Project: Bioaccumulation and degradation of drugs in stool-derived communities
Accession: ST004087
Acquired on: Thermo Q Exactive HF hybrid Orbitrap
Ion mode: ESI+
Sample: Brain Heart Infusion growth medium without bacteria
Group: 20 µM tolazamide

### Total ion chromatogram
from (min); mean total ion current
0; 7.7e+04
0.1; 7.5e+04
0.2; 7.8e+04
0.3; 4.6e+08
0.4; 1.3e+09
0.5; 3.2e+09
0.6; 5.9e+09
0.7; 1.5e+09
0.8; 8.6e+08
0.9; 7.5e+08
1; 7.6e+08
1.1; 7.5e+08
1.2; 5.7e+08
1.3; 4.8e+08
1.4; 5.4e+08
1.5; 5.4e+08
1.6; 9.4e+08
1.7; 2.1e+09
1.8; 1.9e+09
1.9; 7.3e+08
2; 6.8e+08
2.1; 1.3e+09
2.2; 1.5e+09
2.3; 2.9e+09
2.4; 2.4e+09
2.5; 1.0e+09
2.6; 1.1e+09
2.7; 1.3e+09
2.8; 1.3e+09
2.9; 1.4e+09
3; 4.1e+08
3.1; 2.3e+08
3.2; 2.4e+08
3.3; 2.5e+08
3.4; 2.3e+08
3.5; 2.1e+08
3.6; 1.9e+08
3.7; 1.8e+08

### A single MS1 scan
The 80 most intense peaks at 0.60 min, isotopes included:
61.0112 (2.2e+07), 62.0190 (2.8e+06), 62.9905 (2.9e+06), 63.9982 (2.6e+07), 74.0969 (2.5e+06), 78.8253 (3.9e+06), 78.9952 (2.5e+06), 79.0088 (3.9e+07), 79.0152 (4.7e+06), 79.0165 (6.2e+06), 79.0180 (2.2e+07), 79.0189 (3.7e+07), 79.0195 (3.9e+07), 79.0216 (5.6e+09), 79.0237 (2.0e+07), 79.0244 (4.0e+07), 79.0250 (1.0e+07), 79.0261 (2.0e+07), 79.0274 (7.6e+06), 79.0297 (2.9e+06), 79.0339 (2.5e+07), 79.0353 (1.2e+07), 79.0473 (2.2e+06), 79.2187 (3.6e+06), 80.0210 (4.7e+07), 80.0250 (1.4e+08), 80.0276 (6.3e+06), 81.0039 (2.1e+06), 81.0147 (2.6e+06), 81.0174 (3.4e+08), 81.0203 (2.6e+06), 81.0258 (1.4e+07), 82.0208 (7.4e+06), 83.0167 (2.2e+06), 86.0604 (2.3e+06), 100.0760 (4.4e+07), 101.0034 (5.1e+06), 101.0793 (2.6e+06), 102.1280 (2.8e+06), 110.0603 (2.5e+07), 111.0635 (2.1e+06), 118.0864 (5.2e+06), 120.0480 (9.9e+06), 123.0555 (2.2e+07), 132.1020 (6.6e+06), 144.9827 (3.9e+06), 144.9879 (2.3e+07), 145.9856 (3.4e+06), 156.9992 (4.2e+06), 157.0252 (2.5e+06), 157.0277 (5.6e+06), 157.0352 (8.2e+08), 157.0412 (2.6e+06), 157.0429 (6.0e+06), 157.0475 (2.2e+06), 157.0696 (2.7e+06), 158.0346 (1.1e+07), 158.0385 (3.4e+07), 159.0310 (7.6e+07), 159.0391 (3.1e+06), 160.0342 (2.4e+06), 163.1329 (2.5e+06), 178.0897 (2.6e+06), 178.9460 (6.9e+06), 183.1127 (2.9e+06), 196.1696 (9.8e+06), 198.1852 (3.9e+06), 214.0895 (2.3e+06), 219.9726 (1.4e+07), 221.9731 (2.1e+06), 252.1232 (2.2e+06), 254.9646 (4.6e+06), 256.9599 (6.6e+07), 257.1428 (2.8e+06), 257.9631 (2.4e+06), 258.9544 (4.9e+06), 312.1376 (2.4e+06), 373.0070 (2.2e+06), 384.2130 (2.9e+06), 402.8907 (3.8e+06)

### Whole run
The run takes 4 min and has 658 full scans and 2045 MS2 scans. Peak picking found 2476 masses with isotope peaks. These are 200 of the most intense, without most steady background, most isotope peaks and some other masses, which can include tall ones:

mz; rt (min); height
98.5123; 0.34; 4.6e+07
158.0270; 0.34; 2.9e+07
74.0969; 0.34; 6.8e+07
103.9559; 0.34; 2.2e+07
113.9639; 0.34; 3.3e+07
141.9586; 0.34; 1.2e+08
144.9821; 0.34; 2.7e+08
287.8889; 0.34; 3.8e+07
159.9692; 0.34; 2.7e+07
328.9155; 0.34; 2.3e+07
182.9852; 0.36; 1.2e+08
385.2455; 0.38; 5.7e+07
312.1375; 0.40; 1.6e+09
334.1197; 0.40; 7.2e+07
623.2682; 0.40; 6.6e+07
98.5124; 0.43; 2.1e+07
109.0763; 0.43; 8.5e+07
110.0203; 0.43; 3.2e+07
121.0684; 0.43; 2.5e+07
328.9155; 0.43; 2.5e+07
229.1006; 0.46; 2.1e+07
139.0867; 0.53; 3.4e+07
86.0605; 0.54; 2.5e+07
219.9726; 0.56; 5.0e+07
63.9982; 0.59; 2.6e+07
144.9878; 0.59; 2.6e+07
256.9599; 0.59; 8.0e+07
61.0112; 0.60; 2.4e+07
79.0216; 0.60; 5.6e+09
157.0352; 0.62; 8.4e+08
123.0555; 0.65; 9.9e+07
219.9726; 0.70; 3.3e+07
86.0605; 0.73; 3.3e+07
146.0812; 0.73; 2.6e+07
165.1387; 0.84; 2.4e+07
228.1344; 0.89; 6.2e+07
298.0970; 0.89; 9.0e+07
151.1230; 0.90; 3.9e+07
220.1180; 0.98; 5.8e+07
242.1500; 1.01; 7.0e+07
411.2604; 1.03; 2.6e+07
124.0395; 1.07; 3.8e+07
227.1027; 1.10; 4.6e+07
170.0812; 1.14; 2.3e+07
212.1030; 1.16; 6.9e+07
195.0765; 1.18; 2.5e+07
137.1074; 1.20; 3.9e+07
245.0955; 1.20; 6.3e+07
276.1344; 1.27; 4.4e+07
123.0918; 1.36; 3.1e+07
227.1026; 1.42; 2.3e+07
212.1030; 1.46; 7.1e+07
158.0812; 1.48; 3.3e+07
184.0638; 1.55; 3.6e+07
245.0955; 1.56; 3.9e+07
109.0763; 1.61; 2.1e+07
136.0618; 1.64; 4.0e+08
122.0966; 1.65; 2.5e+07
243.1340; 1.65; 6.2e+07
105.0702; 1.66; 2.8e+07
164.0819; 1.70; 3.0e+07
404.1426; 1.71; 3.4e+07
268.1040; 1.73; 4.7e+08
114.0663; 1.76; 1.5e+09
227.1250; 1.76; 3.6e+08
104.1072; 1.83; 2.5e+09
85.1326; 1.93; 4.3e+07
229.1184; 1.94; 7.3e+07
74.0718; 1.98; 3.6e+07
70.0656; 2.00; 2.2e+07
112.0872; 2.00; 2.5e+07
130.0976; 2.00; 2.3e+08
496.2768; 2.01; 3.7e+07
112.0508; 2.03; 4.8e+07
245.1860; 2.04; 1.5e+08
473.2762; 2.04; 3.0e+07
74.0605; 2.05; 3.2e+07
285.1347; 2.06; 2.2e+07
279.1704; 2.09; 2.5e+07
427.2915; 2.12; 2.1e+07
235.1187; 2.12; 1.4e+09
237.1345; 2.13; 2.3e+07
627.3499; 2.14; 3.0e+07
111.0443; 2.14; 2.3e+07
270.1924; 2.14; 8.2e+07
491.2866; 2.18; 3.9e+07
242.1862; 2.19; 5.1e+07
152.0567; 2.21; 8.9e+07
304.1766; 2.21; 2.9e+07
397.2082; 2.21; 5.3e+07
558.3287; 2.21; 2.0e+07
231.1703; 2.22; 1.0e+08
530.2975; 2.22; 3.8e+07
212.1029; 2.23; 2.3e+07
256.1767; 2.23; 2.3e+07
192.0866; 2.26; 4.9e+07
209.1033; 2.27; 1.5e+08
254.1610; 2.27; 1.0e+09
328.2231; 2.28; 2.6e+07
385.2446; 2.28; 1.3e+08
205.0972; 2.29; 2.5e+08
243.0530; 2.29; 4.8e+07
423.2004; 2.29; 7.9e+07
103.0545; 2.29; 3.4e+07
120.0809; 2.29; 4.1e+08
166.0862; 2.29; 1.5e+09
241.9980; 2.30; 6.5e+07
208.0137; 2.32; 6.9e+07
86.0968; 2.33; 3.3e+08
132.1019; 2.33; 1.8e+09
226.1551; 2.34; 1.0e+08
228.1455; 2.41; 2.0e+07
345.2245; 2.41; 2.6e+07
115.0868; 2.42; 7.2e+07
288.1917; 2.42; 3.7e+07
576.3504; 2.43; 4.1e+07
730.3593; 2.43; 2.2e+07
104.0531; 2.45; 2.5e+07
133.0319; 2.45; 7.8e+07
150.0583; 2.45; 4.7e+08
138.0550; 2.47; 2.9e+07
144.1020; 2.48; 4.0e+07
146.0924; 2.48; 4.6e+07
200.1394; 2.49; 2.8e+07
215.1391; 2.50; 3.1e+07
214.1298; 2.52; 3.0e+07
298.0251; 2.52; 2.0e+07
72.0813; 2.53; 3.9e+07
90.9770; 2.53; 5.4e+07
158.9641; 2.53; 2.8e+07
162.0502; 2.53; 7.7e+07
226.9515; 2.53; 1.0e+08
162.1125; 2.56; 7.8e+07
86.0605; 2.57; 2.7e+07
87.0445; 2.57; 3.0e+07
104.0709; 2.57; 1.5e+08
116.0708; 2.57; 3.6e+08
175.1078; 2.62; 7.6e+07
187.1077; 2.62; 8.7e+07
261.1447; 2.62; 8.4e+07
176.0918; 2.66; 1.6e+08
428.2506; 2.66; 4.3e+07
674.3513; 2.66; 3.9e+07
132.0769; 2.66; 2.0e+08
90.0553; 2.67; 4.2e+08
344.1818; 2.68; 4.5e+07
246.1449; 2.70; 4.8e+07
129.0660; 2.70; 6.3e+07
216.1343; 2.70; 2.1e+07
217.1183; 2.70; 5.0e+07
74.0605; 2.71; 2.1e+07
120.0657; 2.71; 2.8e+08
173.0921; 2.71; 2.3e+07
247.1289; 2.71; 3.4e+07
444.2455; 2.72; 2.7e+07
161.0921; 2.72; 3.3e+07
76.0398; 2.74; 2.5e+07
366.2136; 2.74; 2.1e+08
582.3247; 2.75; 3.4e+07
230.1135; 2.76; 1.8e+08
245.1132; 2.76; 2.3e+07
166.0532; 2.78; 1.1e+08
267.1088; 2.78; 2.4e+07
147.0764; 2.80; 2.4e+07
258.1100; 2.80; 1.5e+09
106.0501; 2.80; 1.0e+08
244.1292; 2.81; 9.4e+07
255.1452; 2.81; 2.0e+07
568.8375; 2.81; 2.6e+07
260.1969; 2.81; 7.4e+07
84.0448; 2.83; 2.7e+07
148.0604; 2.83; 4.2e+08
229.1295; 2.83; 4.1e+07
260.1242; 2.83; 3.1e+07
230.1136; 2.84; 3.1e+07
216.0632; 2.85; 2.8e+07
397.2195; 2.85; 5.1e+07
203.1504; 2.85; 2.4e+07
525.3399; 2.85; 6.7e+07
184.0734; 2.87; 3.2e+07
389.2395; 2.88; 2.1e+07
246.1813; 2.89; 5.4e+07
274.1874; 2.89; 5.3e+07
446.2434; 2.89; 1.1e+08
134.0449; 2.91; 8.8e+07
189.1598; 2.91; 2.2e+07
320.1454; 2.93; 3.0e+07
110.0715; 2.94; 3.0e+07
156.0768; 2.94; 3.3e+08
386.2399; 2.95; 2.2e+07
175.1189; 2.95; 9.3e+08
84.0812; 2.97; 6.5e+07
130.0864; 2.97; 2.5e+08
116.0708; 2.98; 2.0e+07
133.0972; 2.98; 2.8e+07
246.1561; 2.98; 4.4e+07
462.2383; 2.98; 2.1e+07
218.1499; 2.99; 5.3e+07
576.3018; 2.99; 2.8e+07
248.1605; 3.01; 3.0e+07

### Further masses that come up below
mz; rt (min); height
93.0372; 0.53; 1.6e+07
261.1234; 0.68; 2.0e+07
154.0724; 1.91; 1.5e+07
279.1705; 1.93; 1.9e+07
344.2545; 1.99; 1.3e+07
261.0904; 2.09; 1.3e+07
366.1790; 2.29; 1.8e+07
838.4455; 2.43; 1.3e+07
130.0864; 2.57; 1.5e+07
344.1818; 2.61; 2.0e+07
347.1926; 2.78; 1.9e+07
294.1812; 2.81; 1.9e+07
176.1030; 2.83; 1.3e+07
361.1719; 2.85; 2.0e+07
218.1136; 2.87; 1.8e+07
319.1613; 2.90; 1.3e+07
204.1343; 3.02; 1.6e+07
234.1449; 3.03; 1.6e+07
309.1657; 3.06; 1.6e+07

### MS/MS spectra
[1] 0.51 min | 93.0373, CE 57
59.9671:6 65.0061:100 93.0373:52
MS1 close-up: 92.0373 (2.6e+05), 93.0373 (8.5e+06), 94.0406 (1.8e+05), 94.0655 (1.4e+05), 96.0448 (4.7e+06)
Tentatively 1-methylsulfinylethane, CCS(C)=O (C3H8OS, [M+H]+).
Candidates for C3H8OS [M+H]+, with the chance of each: 1-methylsulfinylethane, CCS(C)=O: 51%; something else: 49%
Peak formulas, by exact mass: 93.0373 precursor; 65.0061 CH5OS+ loss of C2H4

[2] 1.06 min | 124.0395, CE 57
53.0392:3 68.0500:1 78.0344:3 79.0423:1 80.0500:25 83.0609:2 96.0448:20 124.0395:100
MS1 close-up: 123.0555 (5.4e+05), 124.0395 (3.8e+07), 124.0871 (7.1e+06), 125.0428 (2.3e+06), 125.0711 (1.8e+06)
Putatively nicotinic acid (C6H5NO2, [M+H]+): O=C(O)c1cccnc1 The isomer Isonicotinic acid (O=C(O)c1ccncc1) fits about as well.
Peak formulas, by exact mass: 124.0395 precursor; 96.0448 C5H6NO+ loss of CO; 80.0500 C5H6N+ loss of CO2; 78.0344 C5H4N+ loss of CH2O2; 68.0500 C4H6N+ loss of C2O2; 53.0392 C4H5+ loss of C2HNO2

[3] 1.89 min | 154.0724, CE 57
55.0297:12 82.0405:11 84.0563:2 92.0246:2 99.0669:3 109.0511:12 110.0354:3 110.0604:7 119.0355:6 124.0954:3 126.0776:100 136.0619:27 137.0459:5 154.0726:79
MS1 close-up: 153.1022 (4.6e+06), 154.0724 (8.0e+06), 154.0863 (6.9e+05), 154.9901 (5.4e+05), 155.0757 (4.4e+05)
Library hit: Nc1ncnc(N)c1NC=O; C5H7N5O; [M+H]+.
Peak formulas, by exact mass: 154.0726 precursor; 137.0459 C5H5N4O+ loss of NH3; 136.0619 C5H6N5+ loss of H2O; 119.0355 C5H3N4+ loss of H2O + NH3; 110.0354 C4H4N3O+ loss of CH4N2; 109.0511 C4H5N4+ loss of CH3NO; 92.0246 C4H2N3+ loss of CH6N2O; 84.0563 C3H6N3+ loss of C2H2N2O; 82.0405 C3H4N3+ loss of C2H4N2O; 55.0297 C2H3N2+ loss of C3H5N3O

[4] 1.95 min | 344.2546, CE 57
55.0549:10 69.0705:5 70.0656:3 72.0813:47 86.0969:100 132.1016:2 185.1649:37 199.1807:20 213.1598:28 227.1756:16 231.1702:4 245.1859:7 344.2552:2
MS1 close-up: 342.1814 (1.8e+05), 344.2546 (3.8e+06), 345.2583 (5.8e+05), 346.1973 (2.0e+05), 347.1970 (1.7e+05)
[M+H]+ of C17H33N3O4; a weak lead is Val-Leu-Ile, CCC(C)C(NC(=O)C(CC(C)C)NC(=O)C(N)C(C)C)C(=O)O or something close to it.
Peak formulas, by exact mass: 344.2552 precursor; 245.1859 C12H25N2O3+ loss of C5H9NO; 227.1756 C12H23N2O2+; 213.1598 C11H21N2O2+; 199.1807 C11H23N2O+; 185.1649 C10H21N2O+; 86.0969 C5H12N+; 72.0813 C4H10N+; 69.0705 C5H9+; 55.0549 C4H7+

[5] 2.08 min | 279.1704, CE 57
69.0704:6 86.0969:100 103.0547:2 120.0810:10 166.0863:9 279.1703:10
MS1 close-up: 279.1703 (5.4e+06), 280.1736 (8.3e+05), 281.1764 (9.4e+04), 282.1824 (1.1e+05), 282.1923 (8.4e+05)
[M+H]+ of C15H22N2O3; a weak lead is H-Leu-Phe-OH, CC(C)CC(N)C(=O)NC(Cc1ccccc1)C(=O)O or something close to it.
Peak formulas, by exact mass: 279.1703 precursor; 166.0863 C9H12NO2+; 120.0810 C8H10N+; 86.0969 C5H12N+; 69.0704 C5H9+

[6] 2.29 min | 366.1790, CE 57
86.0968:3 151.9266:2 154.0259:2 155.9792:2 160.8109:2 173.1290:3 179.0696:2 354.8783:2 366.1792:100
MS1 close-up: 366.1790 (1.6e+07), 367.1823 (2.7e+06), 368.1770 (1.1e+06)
[M+K]+ of C16H29N3O4; a weak lead is Leu-Val-Pro, CC(C)CC(N)C(=O)NC(C(=O)N1CCCC1C(=O)O)C(C)C or something close to it. This ion alone may not settle the call.
Peak formulas, by exact mass: 366.1792 precursor; 179.0696 C8H9N3O2+•; 173.1290 C8H17N2O2+; 154.0259 C5H4N3O3+; 86.0968 C5H12N+

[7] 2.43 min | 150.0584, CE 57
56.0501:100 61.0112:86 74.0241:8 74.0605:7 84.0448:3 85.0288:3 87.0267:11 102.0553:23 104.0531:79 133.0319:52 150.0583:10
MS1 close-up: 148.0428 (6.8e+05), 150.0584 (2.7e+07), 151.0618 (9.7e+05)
C5H11NO2S, seen as [M+H]+. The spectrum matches Methionine, CSCCC(N)C(=O)O (MSI level 2).
Peak formulas, by exact mass: 150.0583 precursor; 133.0319 C5H9O2S+ loss of NH3; 104.0531 C4H10NS+ loss of CH2O2; 102.0553 C4H8NO2+ loss of CH4S; 87.0267 C4H7S+ loss of CH5NO2; 85.0288 C4H5O2+; 84.0448 C4H6NO+; 74.0605 C3H8NO+ loss of C2H4OS; 74.0241 C2H4NO2+ loss of C3H8S; 61.0112 C2H5S+ loss of C3H7NO2; 56.0501 C3H6N+ loss of C2H6O2S

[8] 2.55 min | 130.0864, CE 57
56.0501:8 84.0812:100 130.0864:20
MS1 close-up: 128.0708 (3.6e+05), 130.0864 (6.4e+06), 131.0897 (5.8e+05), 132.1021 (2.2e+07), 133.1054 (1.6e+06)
Tentatively Pipecolic acid, O=C(O)C1CCCCN1 (C6H11NO2, [M+H]+). Likely class: Carboxylic acids and derivatives.
Candidates for C6H11NO2 [M+H]+, with the chance of each: Pipecolic acid, O=C(O)C1CCCCN1: 61%; something else: 39%
Peak formulas, by exact mass: 130.0864 precursor; 84.0812 C5H10N+ loss of CH2O2; 56.0501 C3H6N+ loss of C3H6O2

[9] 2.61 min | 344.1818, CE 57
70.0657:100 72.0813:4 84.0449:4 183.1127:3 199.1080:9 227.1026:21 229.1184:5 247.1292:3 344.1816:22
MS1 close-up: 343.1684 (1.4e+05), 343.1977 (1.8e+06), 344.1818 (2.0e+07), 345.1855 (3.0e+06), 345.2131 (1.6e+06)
Likely Pro-Glu-Val, CC(C)C(NC(=O)C(CCC(=O)O)NC(=O)C1CCCN1)C(=O)O or a close isomer (C15H25N3O6, [M+H]+).
Peak formulas, by exact mass: 344.1816 precursor; 229.1184 C10H17N2O4+; 227.1026 C10H15N2O4+; 199.1080 C9H15N2O3+; 72.0813 C4H10N+; 70.0657 C4H8N+

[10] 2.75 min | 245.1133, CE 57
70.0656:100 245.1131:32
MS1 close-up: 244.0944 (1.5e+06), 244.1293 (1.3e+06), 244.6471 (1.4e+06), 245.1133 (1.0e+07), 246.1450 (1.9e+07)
Likely Prolylglutamic acid, O=C(O)CCC(NC(=O)C1CCCN1)C(=O)O or a close isomer (C10H16N2O5, [M+H]+). Likely class: Carboxylic acids and derivatives.
Peak formulas, by exact mass: 245.1131 precursor; 70.0656 C4H8N+

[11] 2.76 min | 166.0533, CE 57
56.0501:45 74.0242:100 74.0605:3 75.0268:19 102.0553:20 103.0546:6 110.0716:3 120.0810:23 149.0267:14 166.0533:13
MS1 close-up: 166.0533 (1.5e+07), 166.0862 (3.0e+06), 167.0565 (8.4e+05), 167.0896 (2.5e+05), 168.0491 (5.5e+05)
[M+H]+, C5H11NO3S, C(=O)(O)C(N)CCS(C)=O, Methionine sulfoxide [level 2].
Peak formulas, by exact mass: 166.0533 precursor; 149.0267 C5H9O3S+ loss of NH3; 102.0553 C4H8NO2+ (*CCC(N)C(=O)O); 74.0605 C3H8NO+ loss of C2H4O2S; 74.0242 C2H4NO2+ loss of C3H8OS; 56.0501 C3H6N+

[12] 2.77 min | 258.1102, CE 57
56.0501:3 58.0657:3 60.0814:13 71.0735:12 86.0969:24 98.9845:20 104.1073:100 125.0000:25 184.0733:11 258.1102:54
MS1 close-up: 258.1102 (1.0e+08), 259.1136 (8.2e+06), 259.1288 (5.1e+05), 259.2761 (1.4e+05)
Putatively Glycero-3-phosphocholine (C8H20NO6P, [M+H]+): C[N+](C)(C)CCOP(=O)([O-])OCC(O)CO.
Peak formulas, by exact mass: 258.1102 precursor; 184.0733 C5H15NO4P+ loss of C3H6O2; 125.0000 C2H6O4P+; 104.1073 C5H14NO+; 98.9845 H4O4P+; 86.0969 C5H12N+; 60.0814 C3H10N+; 58.0657 C3H8N+; 56.0501 C3H6N+

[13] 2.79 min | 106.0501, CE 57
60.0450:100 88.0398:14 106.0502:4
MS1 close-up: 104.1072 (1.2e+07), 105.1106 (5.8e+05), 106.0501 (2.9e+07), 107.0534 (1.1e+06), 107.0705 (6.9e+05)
[M+H]+ of C3H7NO3: SERINE, NC(CO)C(=O)O.
Candidates for C3H7NO3 [M+H]+, with the chance of each: SERINE, NC(CO)C(=O)O: 92%; something else: 8%
Peak formulas, by exact mass: 106.0502 precursor; 88.0398 C3H6NO2+ loss of H2O; 60.0450 C2H6NO+ loss of CH2O2

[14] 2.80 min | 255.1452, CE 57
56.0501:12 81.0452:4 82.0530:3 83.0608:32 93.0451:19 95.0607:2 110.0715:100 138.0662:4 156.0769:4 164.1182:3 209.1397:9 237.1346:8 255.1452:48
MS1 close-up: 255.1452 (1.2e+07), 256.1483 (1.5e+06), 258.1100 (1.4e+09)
C11H18N4O3, [M+H]+: histidyl-dl-valine or an isomer (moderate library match). CC(C)C(NC(=O)C(N)Cc1c[nH]cn1)C(=O)O.
Peak formulas, by exact mass: 255.1452 precursor; 237.1346 C11H17N4O2+ loss of H2O; 209.1397 C10H17N4O+ loss of CH2O2; 164.1182 C9H14N3+ loss of C2H5NO3; 156.0769 C6H10N3O2+ loss of C5H9NO; 138.0662 C6H8N3O+; 110.0715 C5H8N3+; 95.0607 C5H7N2+; 93.0451 C5H5N2+; 83.0608 C4H7N2+

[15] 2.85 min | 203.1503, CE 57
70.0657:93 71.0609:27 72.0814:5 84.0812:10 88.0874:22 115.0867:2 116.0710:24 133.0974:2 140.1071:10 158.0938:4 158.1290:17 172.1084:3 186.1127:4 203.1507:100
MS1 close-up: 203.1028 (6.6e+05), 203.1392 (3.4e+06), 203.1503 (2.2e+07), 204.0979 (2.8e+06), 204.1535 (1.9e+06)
Tentatively Symmetric dimethylarginine, CN=C(NC)NCCCC(N)C(=O)O (C8H18N4O2, [M+H]+).
Candidates for C8H18N4O2 [M+H]+, with the chance of each: Symmetric dimethylarginine, CN=C(NC)NCCCC(N)C(=O)O: 63%; N,N-dimethylarginine, [H]N=C(NCCCC(N)C(=O)O)N(C)C: 3%; something else: 34%
Peak formulas, by exact mass: 203.1507 precursor; 158.1290 C7H16N3O+ loss of CH3NO; 158.0938 C6H12N3O2+ loss of C2H7N; 116.0710 C5H10NO2+ loss of C3H9N3; 88.0874 C3H10N3+; 84.0812 C5H10N+; 72.0814 C4H10N+; 71.0609 C3H7N2+; 70.0657 C4H8N+

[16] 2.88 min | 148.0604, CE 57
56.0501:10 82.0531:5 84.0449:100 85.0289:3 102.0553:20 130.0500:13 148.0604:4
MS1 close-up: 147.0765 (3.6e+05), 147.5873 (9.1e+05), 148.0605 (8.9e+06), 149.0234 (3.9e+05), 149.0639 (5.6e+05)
[M+H]+ of glutamic acid (C5H9NO4); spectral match. NC(CCC(=O)O)C(=O)O.
Peak formulas, by exact mass: 148.0604 precursor; 130.0500 C5H8NO3+ loss of H2O; 102.0553 C4H8NO2+ loss of CH2O2; 85.0289 C4H5O2+ loss of CH5NO2; 84.0449 C4H6NO+ loss of CH2O2 + H2O; 56.0501 C3H6N+ loss of C2H4O4

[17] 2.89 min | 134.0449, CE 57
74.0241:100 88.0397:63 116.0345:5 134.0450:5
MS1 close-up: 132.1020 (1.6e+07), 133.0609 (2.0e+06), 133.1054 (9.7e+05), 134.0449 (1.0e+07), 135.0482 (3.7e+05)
[M+H]+ of C4H7NO4: Aspartic acid, NC(CC(=O)O)C(=O)O. Likely class: Carboxylic acids and derivatives.
Candidates for C4H7NO4 [M+H]+, with the chance of each: Aspartic acid, NC(CC(=O)O)C(=O)O: 97%; something else: 3%
Peak formulas, by exact mass: 134.0450 precursor; 116.0345 C4H6NO3+ loss of H2O; 88.0397 C3H6NO2+ loss of CH2O2; 74.0241 C2H4NO2+ loss of C2H4O2

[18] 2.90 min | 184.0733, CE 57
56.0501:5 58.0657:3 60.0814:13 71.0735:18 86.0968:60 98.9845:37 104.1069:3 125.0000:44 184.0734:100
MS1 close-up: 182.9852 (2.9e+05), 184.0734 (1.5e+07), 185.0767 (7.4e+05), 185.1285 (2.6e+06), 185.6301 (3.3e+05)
C5H15NO4P, seen as [M]+. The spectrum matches Phosphocholine, C[N+](C)(C)CCOP(=O)(O)O (MSI level 2).
Peak formulas, by exact mass: 184.0734 precursor; 125.0000 C2H6O4P+ loss of C3H9N; 104.1069 C5H14NO+ choline; 98.9845 H4O4P+ loss of C5H11N; 86.0968 C5H12N+ loss of H3PO4; 60.0814 C3H10N+ protonated trimethylamine; 58.0657 C3H8N+ dimethyliminium; 56.0501 C3H6N+

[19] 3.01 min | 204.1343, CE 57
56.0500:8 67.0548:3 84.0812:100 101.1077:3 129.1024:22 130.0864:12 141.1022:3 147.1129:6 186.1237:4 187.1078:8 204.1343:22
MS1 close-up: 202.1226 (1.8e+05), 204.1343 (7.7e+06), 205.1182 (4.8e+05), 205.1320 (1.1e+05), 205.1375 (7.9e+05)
[M+H]+ of C8H17N3O3; a weak lead is GK dipeptide, NCCCCC(NC(=O)CN)C(=O)O or something close to it.
Peak formulas, by exact mass: 204.1343 precursor; 187.1078 C8H15N2O3+ loss of NH3; 147.1129 C6H15N2O2+ loss of C2H3NO; 130.0864 C6H12NO2+ loss of C2H6N2O; 129.1024 C6H13N2O+ loss of C2H5NO2; 84.0812 C5H10N+; 56.0500 C3H6N+

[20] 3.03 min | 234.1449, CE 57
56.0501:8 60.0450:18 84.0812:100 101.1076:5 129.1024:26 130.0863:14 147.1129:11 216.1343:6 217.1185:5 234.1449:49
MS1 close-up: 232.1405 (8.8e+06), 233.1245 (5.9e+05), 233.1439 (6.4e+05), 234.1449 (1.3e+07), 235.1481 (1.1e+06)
Likely Seryl-lysine, NCCCCC(NC(=O)C(N)CO)C(=O)O or a close isomer (C9H19N3O4, [M+H]+). Likely class: Carboxylic acids and derivatives.
Peak formulas, by exact mass: 234.1449 precursor; 217.1185 C9H17N2O4+ loss of NH3; 216.1343 C9H18N3O3+ loss of H2O; 147.1129 C6H15N2O2+ loss of C3H5NO2; 130.0863 C6H12NO2+; 129.1024 C6H13N2O+; 101.1076 C5H13N2+; 84.0812 C5H10N+; 60.0450 C2H6NO+; 56.0501 C3H6N+

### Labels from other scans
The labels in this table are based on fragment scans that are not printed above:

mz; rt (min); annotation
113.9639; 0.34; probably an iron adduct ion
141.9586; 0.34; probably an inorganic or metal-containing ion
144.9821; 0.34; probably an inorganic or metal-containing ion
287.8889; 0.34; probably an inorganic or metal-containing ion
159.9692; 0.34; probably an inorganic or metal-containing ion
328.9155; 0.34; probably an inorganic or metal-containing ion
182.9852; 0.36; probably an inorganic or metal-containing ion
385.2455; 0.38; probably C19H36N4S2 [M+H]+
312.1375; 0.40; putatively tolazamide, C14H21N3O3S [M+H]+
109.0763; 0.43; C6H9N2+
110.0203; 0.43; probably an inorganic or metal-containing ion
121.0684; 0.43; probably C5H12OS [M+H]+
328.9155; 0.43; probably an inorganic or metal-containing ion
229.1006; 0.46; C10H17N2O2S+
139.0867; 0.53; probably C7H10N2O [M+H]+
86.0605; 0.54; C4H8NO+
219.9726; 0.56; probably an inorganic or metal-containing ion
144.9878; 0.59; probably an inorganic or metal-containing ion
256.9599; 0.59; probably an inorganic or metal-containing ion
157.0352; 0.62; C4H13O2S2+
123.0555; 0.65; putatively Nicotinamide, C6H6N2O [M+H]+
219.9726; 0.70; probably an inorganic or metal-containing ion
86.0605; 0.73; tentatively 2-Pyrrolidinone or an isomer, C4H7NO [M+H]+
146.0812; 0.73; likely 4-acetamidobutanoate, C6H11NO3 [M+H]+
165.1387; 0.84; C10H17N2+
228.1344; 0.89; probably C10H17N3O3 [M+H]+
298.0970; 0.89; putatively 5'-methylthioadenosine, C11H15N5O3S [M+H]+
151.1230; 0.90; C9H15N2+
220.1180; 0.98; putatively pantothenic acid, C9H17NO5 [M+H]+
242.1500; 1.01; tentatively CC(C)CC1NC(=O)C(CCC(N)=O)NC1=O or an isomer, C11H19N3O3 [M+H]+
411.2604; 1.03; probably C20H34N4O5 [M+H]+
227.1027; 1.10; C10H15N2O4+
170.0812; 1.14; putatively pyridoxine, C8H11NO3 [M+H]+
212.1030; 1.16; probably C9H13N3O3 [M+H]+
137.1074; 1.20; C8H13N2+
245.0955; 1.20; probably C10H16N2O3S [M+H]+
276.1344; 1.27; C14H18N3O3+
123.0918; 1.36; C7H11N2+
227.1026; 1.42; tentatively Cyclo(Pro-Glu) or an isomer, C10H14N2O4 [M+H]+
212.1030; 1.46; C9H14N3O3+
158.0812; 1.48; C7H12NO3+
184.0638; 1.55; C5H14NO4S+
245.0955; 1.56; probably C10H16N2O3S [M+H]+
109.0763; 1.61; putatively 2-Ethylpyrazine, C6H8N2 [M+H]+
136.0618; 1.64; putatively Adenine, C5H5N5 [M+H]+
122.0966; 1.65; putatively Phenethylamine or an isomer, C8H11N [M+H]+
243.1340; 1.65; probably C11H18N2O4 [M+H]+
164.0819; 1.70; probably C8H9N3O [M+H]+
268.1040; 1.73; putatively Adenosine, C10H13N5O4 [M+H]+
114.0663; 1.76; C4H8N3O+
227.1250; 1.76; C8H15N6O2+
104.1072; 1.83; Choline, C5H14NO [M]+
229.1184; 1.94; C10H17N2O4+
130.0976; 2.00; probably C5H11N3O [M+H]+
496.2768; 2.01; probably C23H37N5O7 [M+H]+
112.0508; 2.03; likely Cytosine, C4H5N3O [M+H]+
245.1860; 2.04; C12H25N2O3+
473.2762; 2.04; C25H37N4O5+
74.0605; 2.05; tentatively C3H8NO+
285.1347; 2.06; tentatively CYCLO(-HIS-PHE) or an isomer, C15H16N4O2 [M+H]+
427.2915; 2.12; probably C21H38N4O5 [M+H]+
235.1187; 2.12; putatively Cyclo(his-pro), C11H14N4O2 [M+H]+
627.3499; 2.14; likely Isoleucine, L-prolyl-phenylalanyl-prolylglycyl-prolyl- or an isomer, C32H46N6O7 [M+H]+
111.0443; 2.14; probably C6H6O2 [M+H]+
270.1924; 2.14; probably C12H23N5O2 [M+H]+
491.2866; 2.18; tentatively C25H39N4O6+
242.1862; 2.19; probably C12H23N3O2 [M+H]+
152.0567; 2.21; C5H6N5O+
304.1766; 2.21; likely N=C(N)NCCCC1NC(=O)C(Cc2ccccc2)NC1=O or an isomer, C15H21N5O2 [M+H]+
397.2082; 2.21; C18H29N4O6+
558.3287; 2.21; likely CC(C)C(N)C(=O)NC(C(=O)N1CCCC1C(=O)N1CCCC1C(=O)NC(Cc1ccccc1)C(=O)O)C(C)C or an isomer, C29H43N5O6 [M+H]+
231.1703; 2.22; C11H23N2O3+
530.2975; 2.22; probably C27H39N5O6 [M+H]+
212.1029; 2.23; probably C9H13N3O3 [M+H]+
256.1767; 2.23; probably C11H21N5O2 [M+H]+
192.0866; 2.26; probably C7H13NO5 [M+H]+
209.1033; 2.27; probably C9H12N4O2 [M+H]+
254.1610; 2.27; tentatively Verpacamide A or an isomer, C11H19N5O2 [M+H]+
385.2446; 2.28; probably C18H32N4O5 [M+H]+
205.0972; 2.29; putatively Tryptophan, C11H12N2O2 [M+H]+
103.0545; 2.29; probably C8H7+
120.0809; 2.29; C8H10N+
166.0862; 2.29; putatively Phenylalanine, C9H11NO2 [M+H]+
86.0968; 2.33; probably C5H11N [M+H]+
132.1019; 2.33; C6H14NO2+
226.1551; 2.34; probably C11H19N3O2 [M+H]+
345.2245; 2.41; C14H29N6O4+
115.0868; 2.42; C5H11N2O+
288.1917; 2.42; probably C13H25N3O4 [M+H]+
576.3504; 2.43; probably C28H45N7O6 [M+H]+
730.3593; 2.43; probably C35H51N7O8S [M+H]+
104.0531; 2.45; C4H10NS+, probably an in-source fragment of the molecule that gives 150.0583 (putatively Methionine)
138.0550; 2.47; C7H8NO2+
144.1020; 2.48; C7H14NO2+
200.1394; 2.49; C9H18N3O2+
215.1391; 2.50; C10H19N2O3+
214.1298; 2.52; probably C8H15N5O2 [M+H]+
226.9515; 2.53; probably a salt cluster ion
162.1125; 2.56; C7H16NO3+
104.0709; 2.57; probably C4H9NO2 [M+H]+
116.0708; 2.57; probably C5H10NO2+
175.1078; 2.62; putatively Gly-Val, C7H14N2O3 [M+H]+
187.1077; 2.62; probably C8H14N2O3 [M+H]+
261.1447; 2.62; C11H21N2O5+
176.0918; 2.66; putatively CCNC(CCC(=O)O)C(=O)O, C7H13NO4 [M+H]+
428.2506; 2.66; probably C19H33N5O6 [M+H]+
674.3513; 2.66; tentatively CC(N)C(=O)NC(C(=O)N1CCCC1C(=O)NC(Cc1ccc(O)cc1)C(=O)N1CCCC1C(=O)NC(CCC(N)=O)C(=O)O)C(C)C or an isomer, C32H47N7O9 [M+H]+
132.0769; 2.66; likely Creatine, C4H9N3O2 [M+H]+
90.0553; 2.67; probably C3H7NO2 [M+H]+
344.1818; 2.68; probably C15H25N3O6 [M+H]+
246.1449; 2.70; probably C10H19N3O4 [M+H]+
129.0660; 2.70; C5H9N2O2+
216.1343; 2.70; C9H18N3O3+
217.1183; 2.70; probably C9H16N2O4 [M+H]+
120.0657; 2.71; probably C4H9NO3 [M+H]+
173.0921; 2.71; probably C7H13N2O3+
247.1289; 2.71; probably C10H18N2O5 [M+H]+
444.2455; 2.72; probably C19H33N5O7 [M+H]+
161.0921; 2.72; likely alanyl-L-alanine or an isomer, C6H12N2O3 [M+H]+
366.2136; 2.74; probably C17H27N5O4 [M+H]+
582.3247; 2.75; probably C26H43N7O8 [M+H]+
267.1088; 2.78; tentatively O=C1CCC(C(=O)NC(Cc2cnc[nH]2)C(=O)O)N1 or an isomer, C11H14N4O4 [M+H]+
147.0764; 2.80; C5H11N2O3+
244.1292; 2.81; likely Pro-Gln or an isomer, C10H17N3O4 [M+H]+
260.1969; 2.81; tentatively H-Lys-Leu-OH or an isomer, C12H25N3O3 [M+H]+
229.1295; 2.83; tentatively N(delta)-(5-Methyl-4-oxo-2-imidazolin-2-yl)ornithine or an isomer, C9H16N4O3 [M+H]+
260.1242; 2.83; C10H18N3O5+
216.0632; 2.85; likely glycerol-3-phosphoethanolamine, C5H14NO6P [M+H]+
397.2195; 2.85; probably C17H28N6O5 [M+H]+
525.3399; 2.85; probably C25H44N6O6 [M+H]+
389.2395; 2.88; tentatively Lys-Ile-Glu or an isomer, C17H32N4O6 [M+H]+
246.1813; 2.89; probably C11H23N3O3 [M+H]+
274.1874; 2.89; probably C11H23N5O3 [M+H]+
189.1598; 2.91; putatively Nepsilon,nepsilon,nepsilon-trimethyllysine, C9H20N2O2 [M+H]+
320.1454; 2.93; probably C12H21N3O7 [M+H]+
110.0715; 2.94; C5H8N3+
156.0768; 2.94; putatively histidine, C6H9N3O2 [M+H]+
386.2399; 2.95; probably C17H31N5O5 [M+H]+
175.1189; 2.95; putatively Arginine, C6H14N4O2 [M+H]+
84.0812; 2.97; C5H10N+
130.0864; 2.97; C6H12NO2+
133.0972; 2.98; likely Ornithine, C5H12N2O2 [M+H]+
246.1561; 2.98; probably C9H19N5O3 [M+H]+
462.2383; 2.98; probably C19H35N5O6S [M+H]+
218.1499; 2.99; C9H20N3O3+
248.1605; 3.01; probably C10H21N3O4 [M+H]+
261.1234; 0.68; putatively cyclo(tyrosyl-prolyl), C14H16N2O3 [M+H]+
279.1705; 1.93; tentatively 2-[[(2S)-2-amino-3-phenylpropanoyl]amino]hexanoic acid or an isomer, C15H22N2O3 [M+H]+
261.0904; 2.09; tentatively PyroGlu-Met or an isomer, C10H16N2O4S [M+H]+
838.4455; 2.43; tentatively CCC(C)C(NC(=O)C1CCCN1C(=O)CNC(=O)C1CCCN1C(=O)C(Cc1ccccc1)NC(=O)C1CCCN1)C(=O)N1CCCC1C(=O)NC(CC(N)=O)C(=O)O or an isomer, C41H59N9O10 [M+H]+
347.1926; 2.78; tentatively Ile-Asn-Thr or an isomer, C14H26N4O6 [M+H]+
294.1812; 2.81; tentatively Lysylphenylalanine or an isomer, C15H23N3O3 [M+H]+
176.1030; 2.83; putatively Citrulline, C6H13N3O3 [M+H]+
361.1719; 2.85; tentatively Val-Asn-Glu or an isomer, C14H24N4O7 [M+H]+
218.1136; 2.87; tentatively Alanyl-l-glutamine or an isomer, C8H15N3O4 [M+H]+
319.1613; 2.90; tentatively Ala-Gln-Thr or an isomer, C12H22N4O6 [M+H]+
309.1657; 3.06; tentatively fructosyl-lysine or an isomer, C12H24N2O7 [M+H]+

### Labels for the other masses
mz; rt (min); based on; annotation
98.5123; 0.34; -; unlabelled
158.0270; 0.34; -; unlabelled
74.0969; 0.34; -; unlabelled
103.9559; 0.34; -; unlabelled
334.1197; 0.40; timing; probably [M+Na]+ of the molecule that gives 312.1375 (putatively tolazamide)
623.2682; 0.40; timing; probably [2M+H]+ of the molecule that gives 312.1375 (putatively tolazamide)
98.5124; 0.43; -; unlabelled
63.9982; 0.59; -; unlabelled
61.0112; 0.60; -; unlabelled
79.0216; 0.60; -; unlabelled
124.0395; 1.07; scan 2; putatively nicotinic acid or an isomer, C6H5NO2 [M+H]+
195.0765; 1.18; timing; probably [M+H-NH3]+ of the molecule that gives 212.1030 (C9H13N3O3)
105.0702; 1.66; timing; probably [M+H-NH3]+ of the molecule that gives 122.0966 (putatively Phenethylamine or an isomer)
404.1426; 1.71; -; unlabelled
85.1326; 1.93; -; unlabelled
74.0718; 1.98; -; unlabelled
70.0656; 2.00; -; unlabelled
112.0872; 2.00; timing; probably [M+H-H2O]+ of the molecule that gives 130.0976 (C5H11N3O)
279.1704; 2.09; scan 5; tentatively H-Leu-Phe-OH or an isomer, C15H22N2O3 [M+H]+
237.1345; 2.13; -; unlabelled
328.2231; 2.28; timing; probably [M+H]+ of the molecule that gives 366.1790 (tentatively Leu-Val-Pro or an isomer)
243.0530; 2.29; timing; probably [M+K]+ of the molecule that gives 205.0972 (putatively Tryptophan)
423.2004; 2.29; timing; probably [M+K]+ of the molecule that gives 385.2446 (C18H32N4O5)
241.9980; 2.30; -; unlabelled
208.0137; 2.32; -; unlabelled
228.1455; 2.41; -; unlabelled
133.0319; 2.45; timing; probably [M+H-NH3]+ of the molecule that gives 150.0583 (putatively Methionine)
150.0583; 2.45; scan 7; putatively Methionine, C5H11NO2S [M+H]+
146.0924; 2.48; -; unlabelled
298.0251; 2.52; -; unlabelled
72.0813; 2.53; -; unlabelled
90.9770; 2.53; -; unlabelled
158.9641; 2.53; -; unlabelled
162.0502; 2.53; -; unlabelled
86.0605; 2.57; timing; probably [M+H-H2O]+ of the molecule that gives 104.0709 (C4H9NO2)
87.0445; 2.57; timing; probably [M+H-NH3]+ of the molecule that gives 104.0709 (C4H9NO2)
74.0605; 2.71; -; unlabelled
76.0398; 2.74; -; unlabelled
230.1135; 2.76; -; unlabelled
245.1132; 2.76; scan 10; likely Prolylglutamic acid or an isomer, C10H16N2O5 [M+H]+
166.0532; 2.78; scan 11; putatively Methionine sulfoxide, C5H11NO3S [M+H]+
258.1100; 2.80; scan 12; putatively Glycero-3-phosphocholine, C8H20NO6P [M+H]+
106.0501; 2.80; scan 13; SERINE, C3H7NO3 [M+H]+
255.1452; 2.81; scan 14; tentatively histidyl-dl-valine or an isomer, C11H18N4O3 [M+H]+
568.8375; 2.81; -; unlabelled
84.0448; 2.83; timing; probably an in-source fragment of the molecule that gives 148.0604 (putatively glutamic acid)
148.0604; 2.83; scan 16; putatively glutamic acid, C5H9NO4 [M+H]+
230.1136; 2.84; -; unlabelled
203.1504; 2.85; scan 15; tentatively Symmetric dimethylarginine, C8H18N4O2 [M+H]+
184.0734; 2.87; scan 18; putatively Phosphocholine, C5H15NO4P [M]+
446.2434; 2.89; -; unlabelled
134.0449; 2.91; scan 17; Aspartic acid, C4H7NO4 [M+H]+
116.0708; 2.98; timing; probably [M+H-NH3]+ of the molecule that gives 133.0972 (likely Ornithine)
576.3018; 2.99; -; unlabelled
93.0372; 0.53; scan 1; tentatively 1-methylsulfinylethane, C3H8OS [M+H]+
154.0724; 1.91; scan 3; putatively Nc1ncnc(N)c1NC=O, C5H7N5O [M+H]+
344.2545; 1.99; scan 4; tentatively Val-Leu-Ile or an isomer, C17H33N3O4 [M+H]+
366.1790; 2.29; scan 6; tentatively Leu-Val-Pro or an isomer, C16H29N3O4 [M+K]+
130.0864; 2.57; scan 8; tentatively Pipecolic acid, C6H11NO2 [M+H]+
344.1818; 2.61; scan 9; likely Pro-Glu-Val or an isomer, C15H25N3O6 [M+H]+
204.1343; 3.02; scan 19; tentatively GK dipeptide or an isomer, C8H17N3O3 [M+H]+
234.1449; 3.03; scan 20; likely Seryl-lysine or an isomer, C9H19N3O4 [M+H]+

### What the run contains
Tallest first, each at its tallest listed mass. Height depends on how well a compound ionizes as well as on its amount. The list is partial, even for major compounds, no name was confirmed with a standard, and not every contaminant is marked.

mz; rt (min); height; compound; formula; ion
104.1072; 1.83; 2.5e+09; Choline; C5H14NO; [M]+
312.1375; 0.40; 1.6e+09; putatively tolazamide; C14H21N3O3S; [M+H]+
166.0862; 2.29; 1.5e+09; putatively Phenylalanine; C9H11NO2; [M+H]+
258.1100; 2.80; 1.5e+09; putatively Glycero-3-phosphocholine; C8H20NO6P; [M+H]+
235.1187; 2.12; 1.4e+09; putatively Cyclo(his-pro); C11H14N4O2; [M+H]+
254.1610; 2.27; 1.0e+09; tentatively Verpacamide A or an isomer; C11H19N5O2; [M+H]+
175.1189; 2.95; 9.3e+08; putatively Arginine; C6H14N4O2; [M+H]+
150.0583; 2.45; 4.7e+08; putatively Methionine; C5H11NO2S; [M+H]+
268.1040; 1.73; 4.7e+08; putatively Adenosine; C10H13N5O4; [M+H]+
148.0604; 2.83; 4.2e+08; putatively glutamic acid; C5H9NO4; [M+H]+
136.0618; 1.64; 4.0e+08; putatively Adenine; C5H5N5; [M+H]+
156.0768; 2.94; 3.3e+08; putatively histidine; C6H9N3O2; [M+H]+
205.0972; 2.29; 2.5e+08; putatively Tryptophan; C11H12N2O2; [M+H]+
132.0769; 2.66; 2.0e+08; likely Creatine; C4H9N3O2; [M+H]+
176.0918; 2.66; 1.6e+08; putatively CCNC(CCC(=O)O)C(=O)O; C7H13NO4; [M+H]+
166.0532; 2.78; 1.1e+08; putatively Methionine sulfoxide; C5H11NO3S; [M+H]+
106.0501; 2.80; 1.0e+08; SERINE; C3H7NO3; [M+H]+
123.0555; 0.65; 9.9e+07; putatively Nicotinamide; C6H6N2O; [M+H]+
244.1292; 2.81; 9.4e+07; likely Pro-Gln or an isomer; C10H17N3O4; [M+H]+
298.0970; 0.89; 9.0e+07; putatively 5'-methylthioadenosine; C11H15N5O3S; [M+H]+
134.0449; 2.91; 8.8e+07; Aspartic acid; C4H7NO4; [M+H]+
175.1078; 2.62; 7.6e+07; putatively Gly-Val; C7H14N2O3; [M+H]+
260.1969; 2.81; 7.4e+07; tentatively H-Lys-Leu-OH or an isomer; C12H25N3O3; [M+H]+
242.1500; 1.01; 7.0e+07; tentatively CC(C)CC1NC(=O)C(CCC(N)=O)NC1=O or an isomer; C11H19N3O3; [M+H]+
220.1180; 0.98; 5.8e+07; putatively pantothenic acid; C9H17NO5; [M+H]+
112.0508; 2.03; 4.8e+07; likely Cytosine; C4H5N3O; [M+H]+
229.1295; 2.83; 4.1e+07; tentatively N(delta)-(5-Methyl-4-oxo-2-imidazolin-2-yl)ornithine or an isomer; C9H16N4O3; [M+H]+
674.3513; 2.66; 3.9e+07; tentatively CC(N)C(=O)NC(C(=O)N1CCCC1C(=O)NC(Cc1ccc(O)cc1)C(=O)N1CCCC1C(=O)NC(CCC(N)=O)C(=O)O)C(C)C or an isomer; C32H47N7O9; [M+H]+
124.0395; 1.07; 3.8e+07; putatively nicotinic acid or an isomer; C6H5NO2; [M+H]+
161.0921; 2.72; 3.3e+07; likely alanyl-L-alanine or an isomer; C6H12N2O3; [M+H]+
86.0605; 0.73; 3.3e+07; tentatively 2-Pyrrolidinone or an isomer; C4H7NO; [M+H]+
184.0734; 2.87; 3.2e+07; putatively Phosphocholine; C5H15NO4P; [M]+
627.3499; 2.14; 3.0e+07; likely Isoleucine, L-prolyl-phenylalanyl-prolylglycyl-prolyl- or an isomer; C32H46N6O7; [M+H]+
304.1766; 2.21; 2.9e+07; likely N=C(N)NCCCC1NC(=O)C(Cc2ccccc2)NC1=O or an isomer; C15H21N5O2; [M+H]+
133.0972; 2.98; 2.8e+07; likely Ornithine; C5H12N2O2; [M+H]+
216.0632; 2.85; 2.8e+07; likely glycerol-3-phosphoethanolamine; C5H14NO6P; [M+H]+
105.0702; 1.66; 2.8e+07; putatively Phenethylamine or an isomer; C8H11N; probably [M+H-NH3]+
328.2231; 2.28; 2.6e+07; tentatively Leu-Val-Pro or an isomer; C16H29N3O4; probably [M+H]+
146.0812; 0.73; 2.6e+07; likely 4-acetamidobutanoate; C6H11NO3; [M+H]+
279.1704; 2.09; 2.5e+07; tentatively H-Leu-Phe-OH or an isomer; C15H22N2O3; [M+H]+
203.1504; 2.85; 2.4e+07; tentatively Symmetric dimethylarginine; C8H18N4O2; [M+H]+
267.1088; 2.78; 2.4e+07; tentatively O=C1CCC(C(=O)NC(Cc2cnc[nH]2)C(=O)O)N1 or an isomer; C11H14N4O4; [M+H]+
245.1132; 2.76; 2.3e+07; likely Prolylglutamic acid or an isomer; C10H16N2O5; [M+H]+
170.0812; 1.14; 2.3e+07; putatively pyridoxine; C8H11NO3; [M+H]+
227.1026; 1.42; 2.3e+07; tentatively Cyclo(Pro-Glu) or an isomer; C10H14N2O4; [M+H]+
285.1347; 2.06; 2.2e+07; tentatively CYCLO(-HIS-PHE) or an isomer; C15H16N4O2; [M+H]+
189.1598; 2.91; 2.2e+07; putatively Nepsilon,nepsilon,nepsilon-trimethyllysine; C9H20N2O2; [M+H]+
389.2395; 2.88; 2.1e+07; tentatively Lys-Ile-Glu or an isomer; C17H32N4O6; [M+H]+
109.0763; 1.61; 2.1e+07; putatively 2-Ethylpyrazine; C6H8N2; [M+H]+
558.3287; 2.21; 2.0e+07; likely CC(C)C(N)C(=O)NC(C(=O)N1CCCC1C(=O)N1CCCC1C(=O)NC(Cc1ccccc1)C(=O)O)C(C)C or an isomer; C29H43N5O6; [M+H]+
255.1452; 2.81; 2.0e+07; tentatively histidyl-dl-valine or an isomer; C11H18N4O3; [M+H]+
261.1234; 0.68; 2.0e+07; putatively cyclo(tyrosyl-prolyl); C14H16N2O3; [M+H]+
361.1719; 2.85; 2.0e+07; tentatively Val-Asn-Glu or an isomer; C14H24N4O7; [M+H]+
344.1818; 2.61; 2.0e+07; likely Pro-Glu-Val or an isomer; C15H25N3O6; [M+H]+
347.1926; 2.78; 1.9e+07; tentatively Ile-Asn-Thr or an isomer; C14H26N4O6; [M+H]+
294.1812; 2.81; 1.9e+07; tentatively Lysylphenylalanine or an isomer; C15H23N3O3; [M+H]+
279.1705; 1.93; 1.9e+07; tentatively 2-[[(2S)-2-amino-3-phenylpropanoyl]amino]hexanoic acid or an isomer; C15H22N2O3; [M+H]+
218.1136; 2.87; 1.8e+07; tentatively Alanyl-l-glutamine or an isomer; C8H15N3O4; [M+H]+
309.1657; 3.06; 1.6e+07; tentatively fructosyl-lysine or an isomer; C12H24N2O7; [M+H]+
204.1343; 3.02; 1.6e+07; tentatively GK dipeptide or an isomer; C8H17N3O3; [M+H]+
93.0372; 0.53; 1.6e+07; tentatively 1-methylsulfinylethane; C3H8OS; [M+H]+
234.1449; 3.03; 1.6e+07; likely Seryl-lysine or an isomer; C9H19N3O4; [M+H]+
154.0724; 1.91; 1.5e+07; putatively Nc1ncnc(N)c1NC=O; C5H7N5O; [M+H]+
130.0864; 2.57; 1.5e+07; tentatively Pipecolic acid; C6H11NO2; [M+H]+
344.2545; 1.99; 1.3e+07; tentatively Val-Leu-Ile or an isomer; C17H33N3O4; [M+H]+
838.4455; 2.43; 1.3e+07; tentatively CCC(C)C(NC(=O)C1CCCN1C(=O)CNC(=O)C1CCCN1C(=O)C(Cc1ccccc1)NC(=O)C1CCCN1)C(=O)N1CCCC1C(=O)NC(CC(N)=O)C(=O)O or an isomer; C41H59N9O10; [M+H]+
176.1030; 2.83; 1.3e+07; putatively Citrulline; C6H13N3O3; [M+H]+
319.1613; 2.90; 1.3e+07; tentatively Ala-Gln-Thr or an isomer; C12H22N4O6; [M+H]+
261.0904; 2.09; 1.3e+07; tentatively PyroGlu-Met or an isomer; C10H16N2O4S; [M+H]+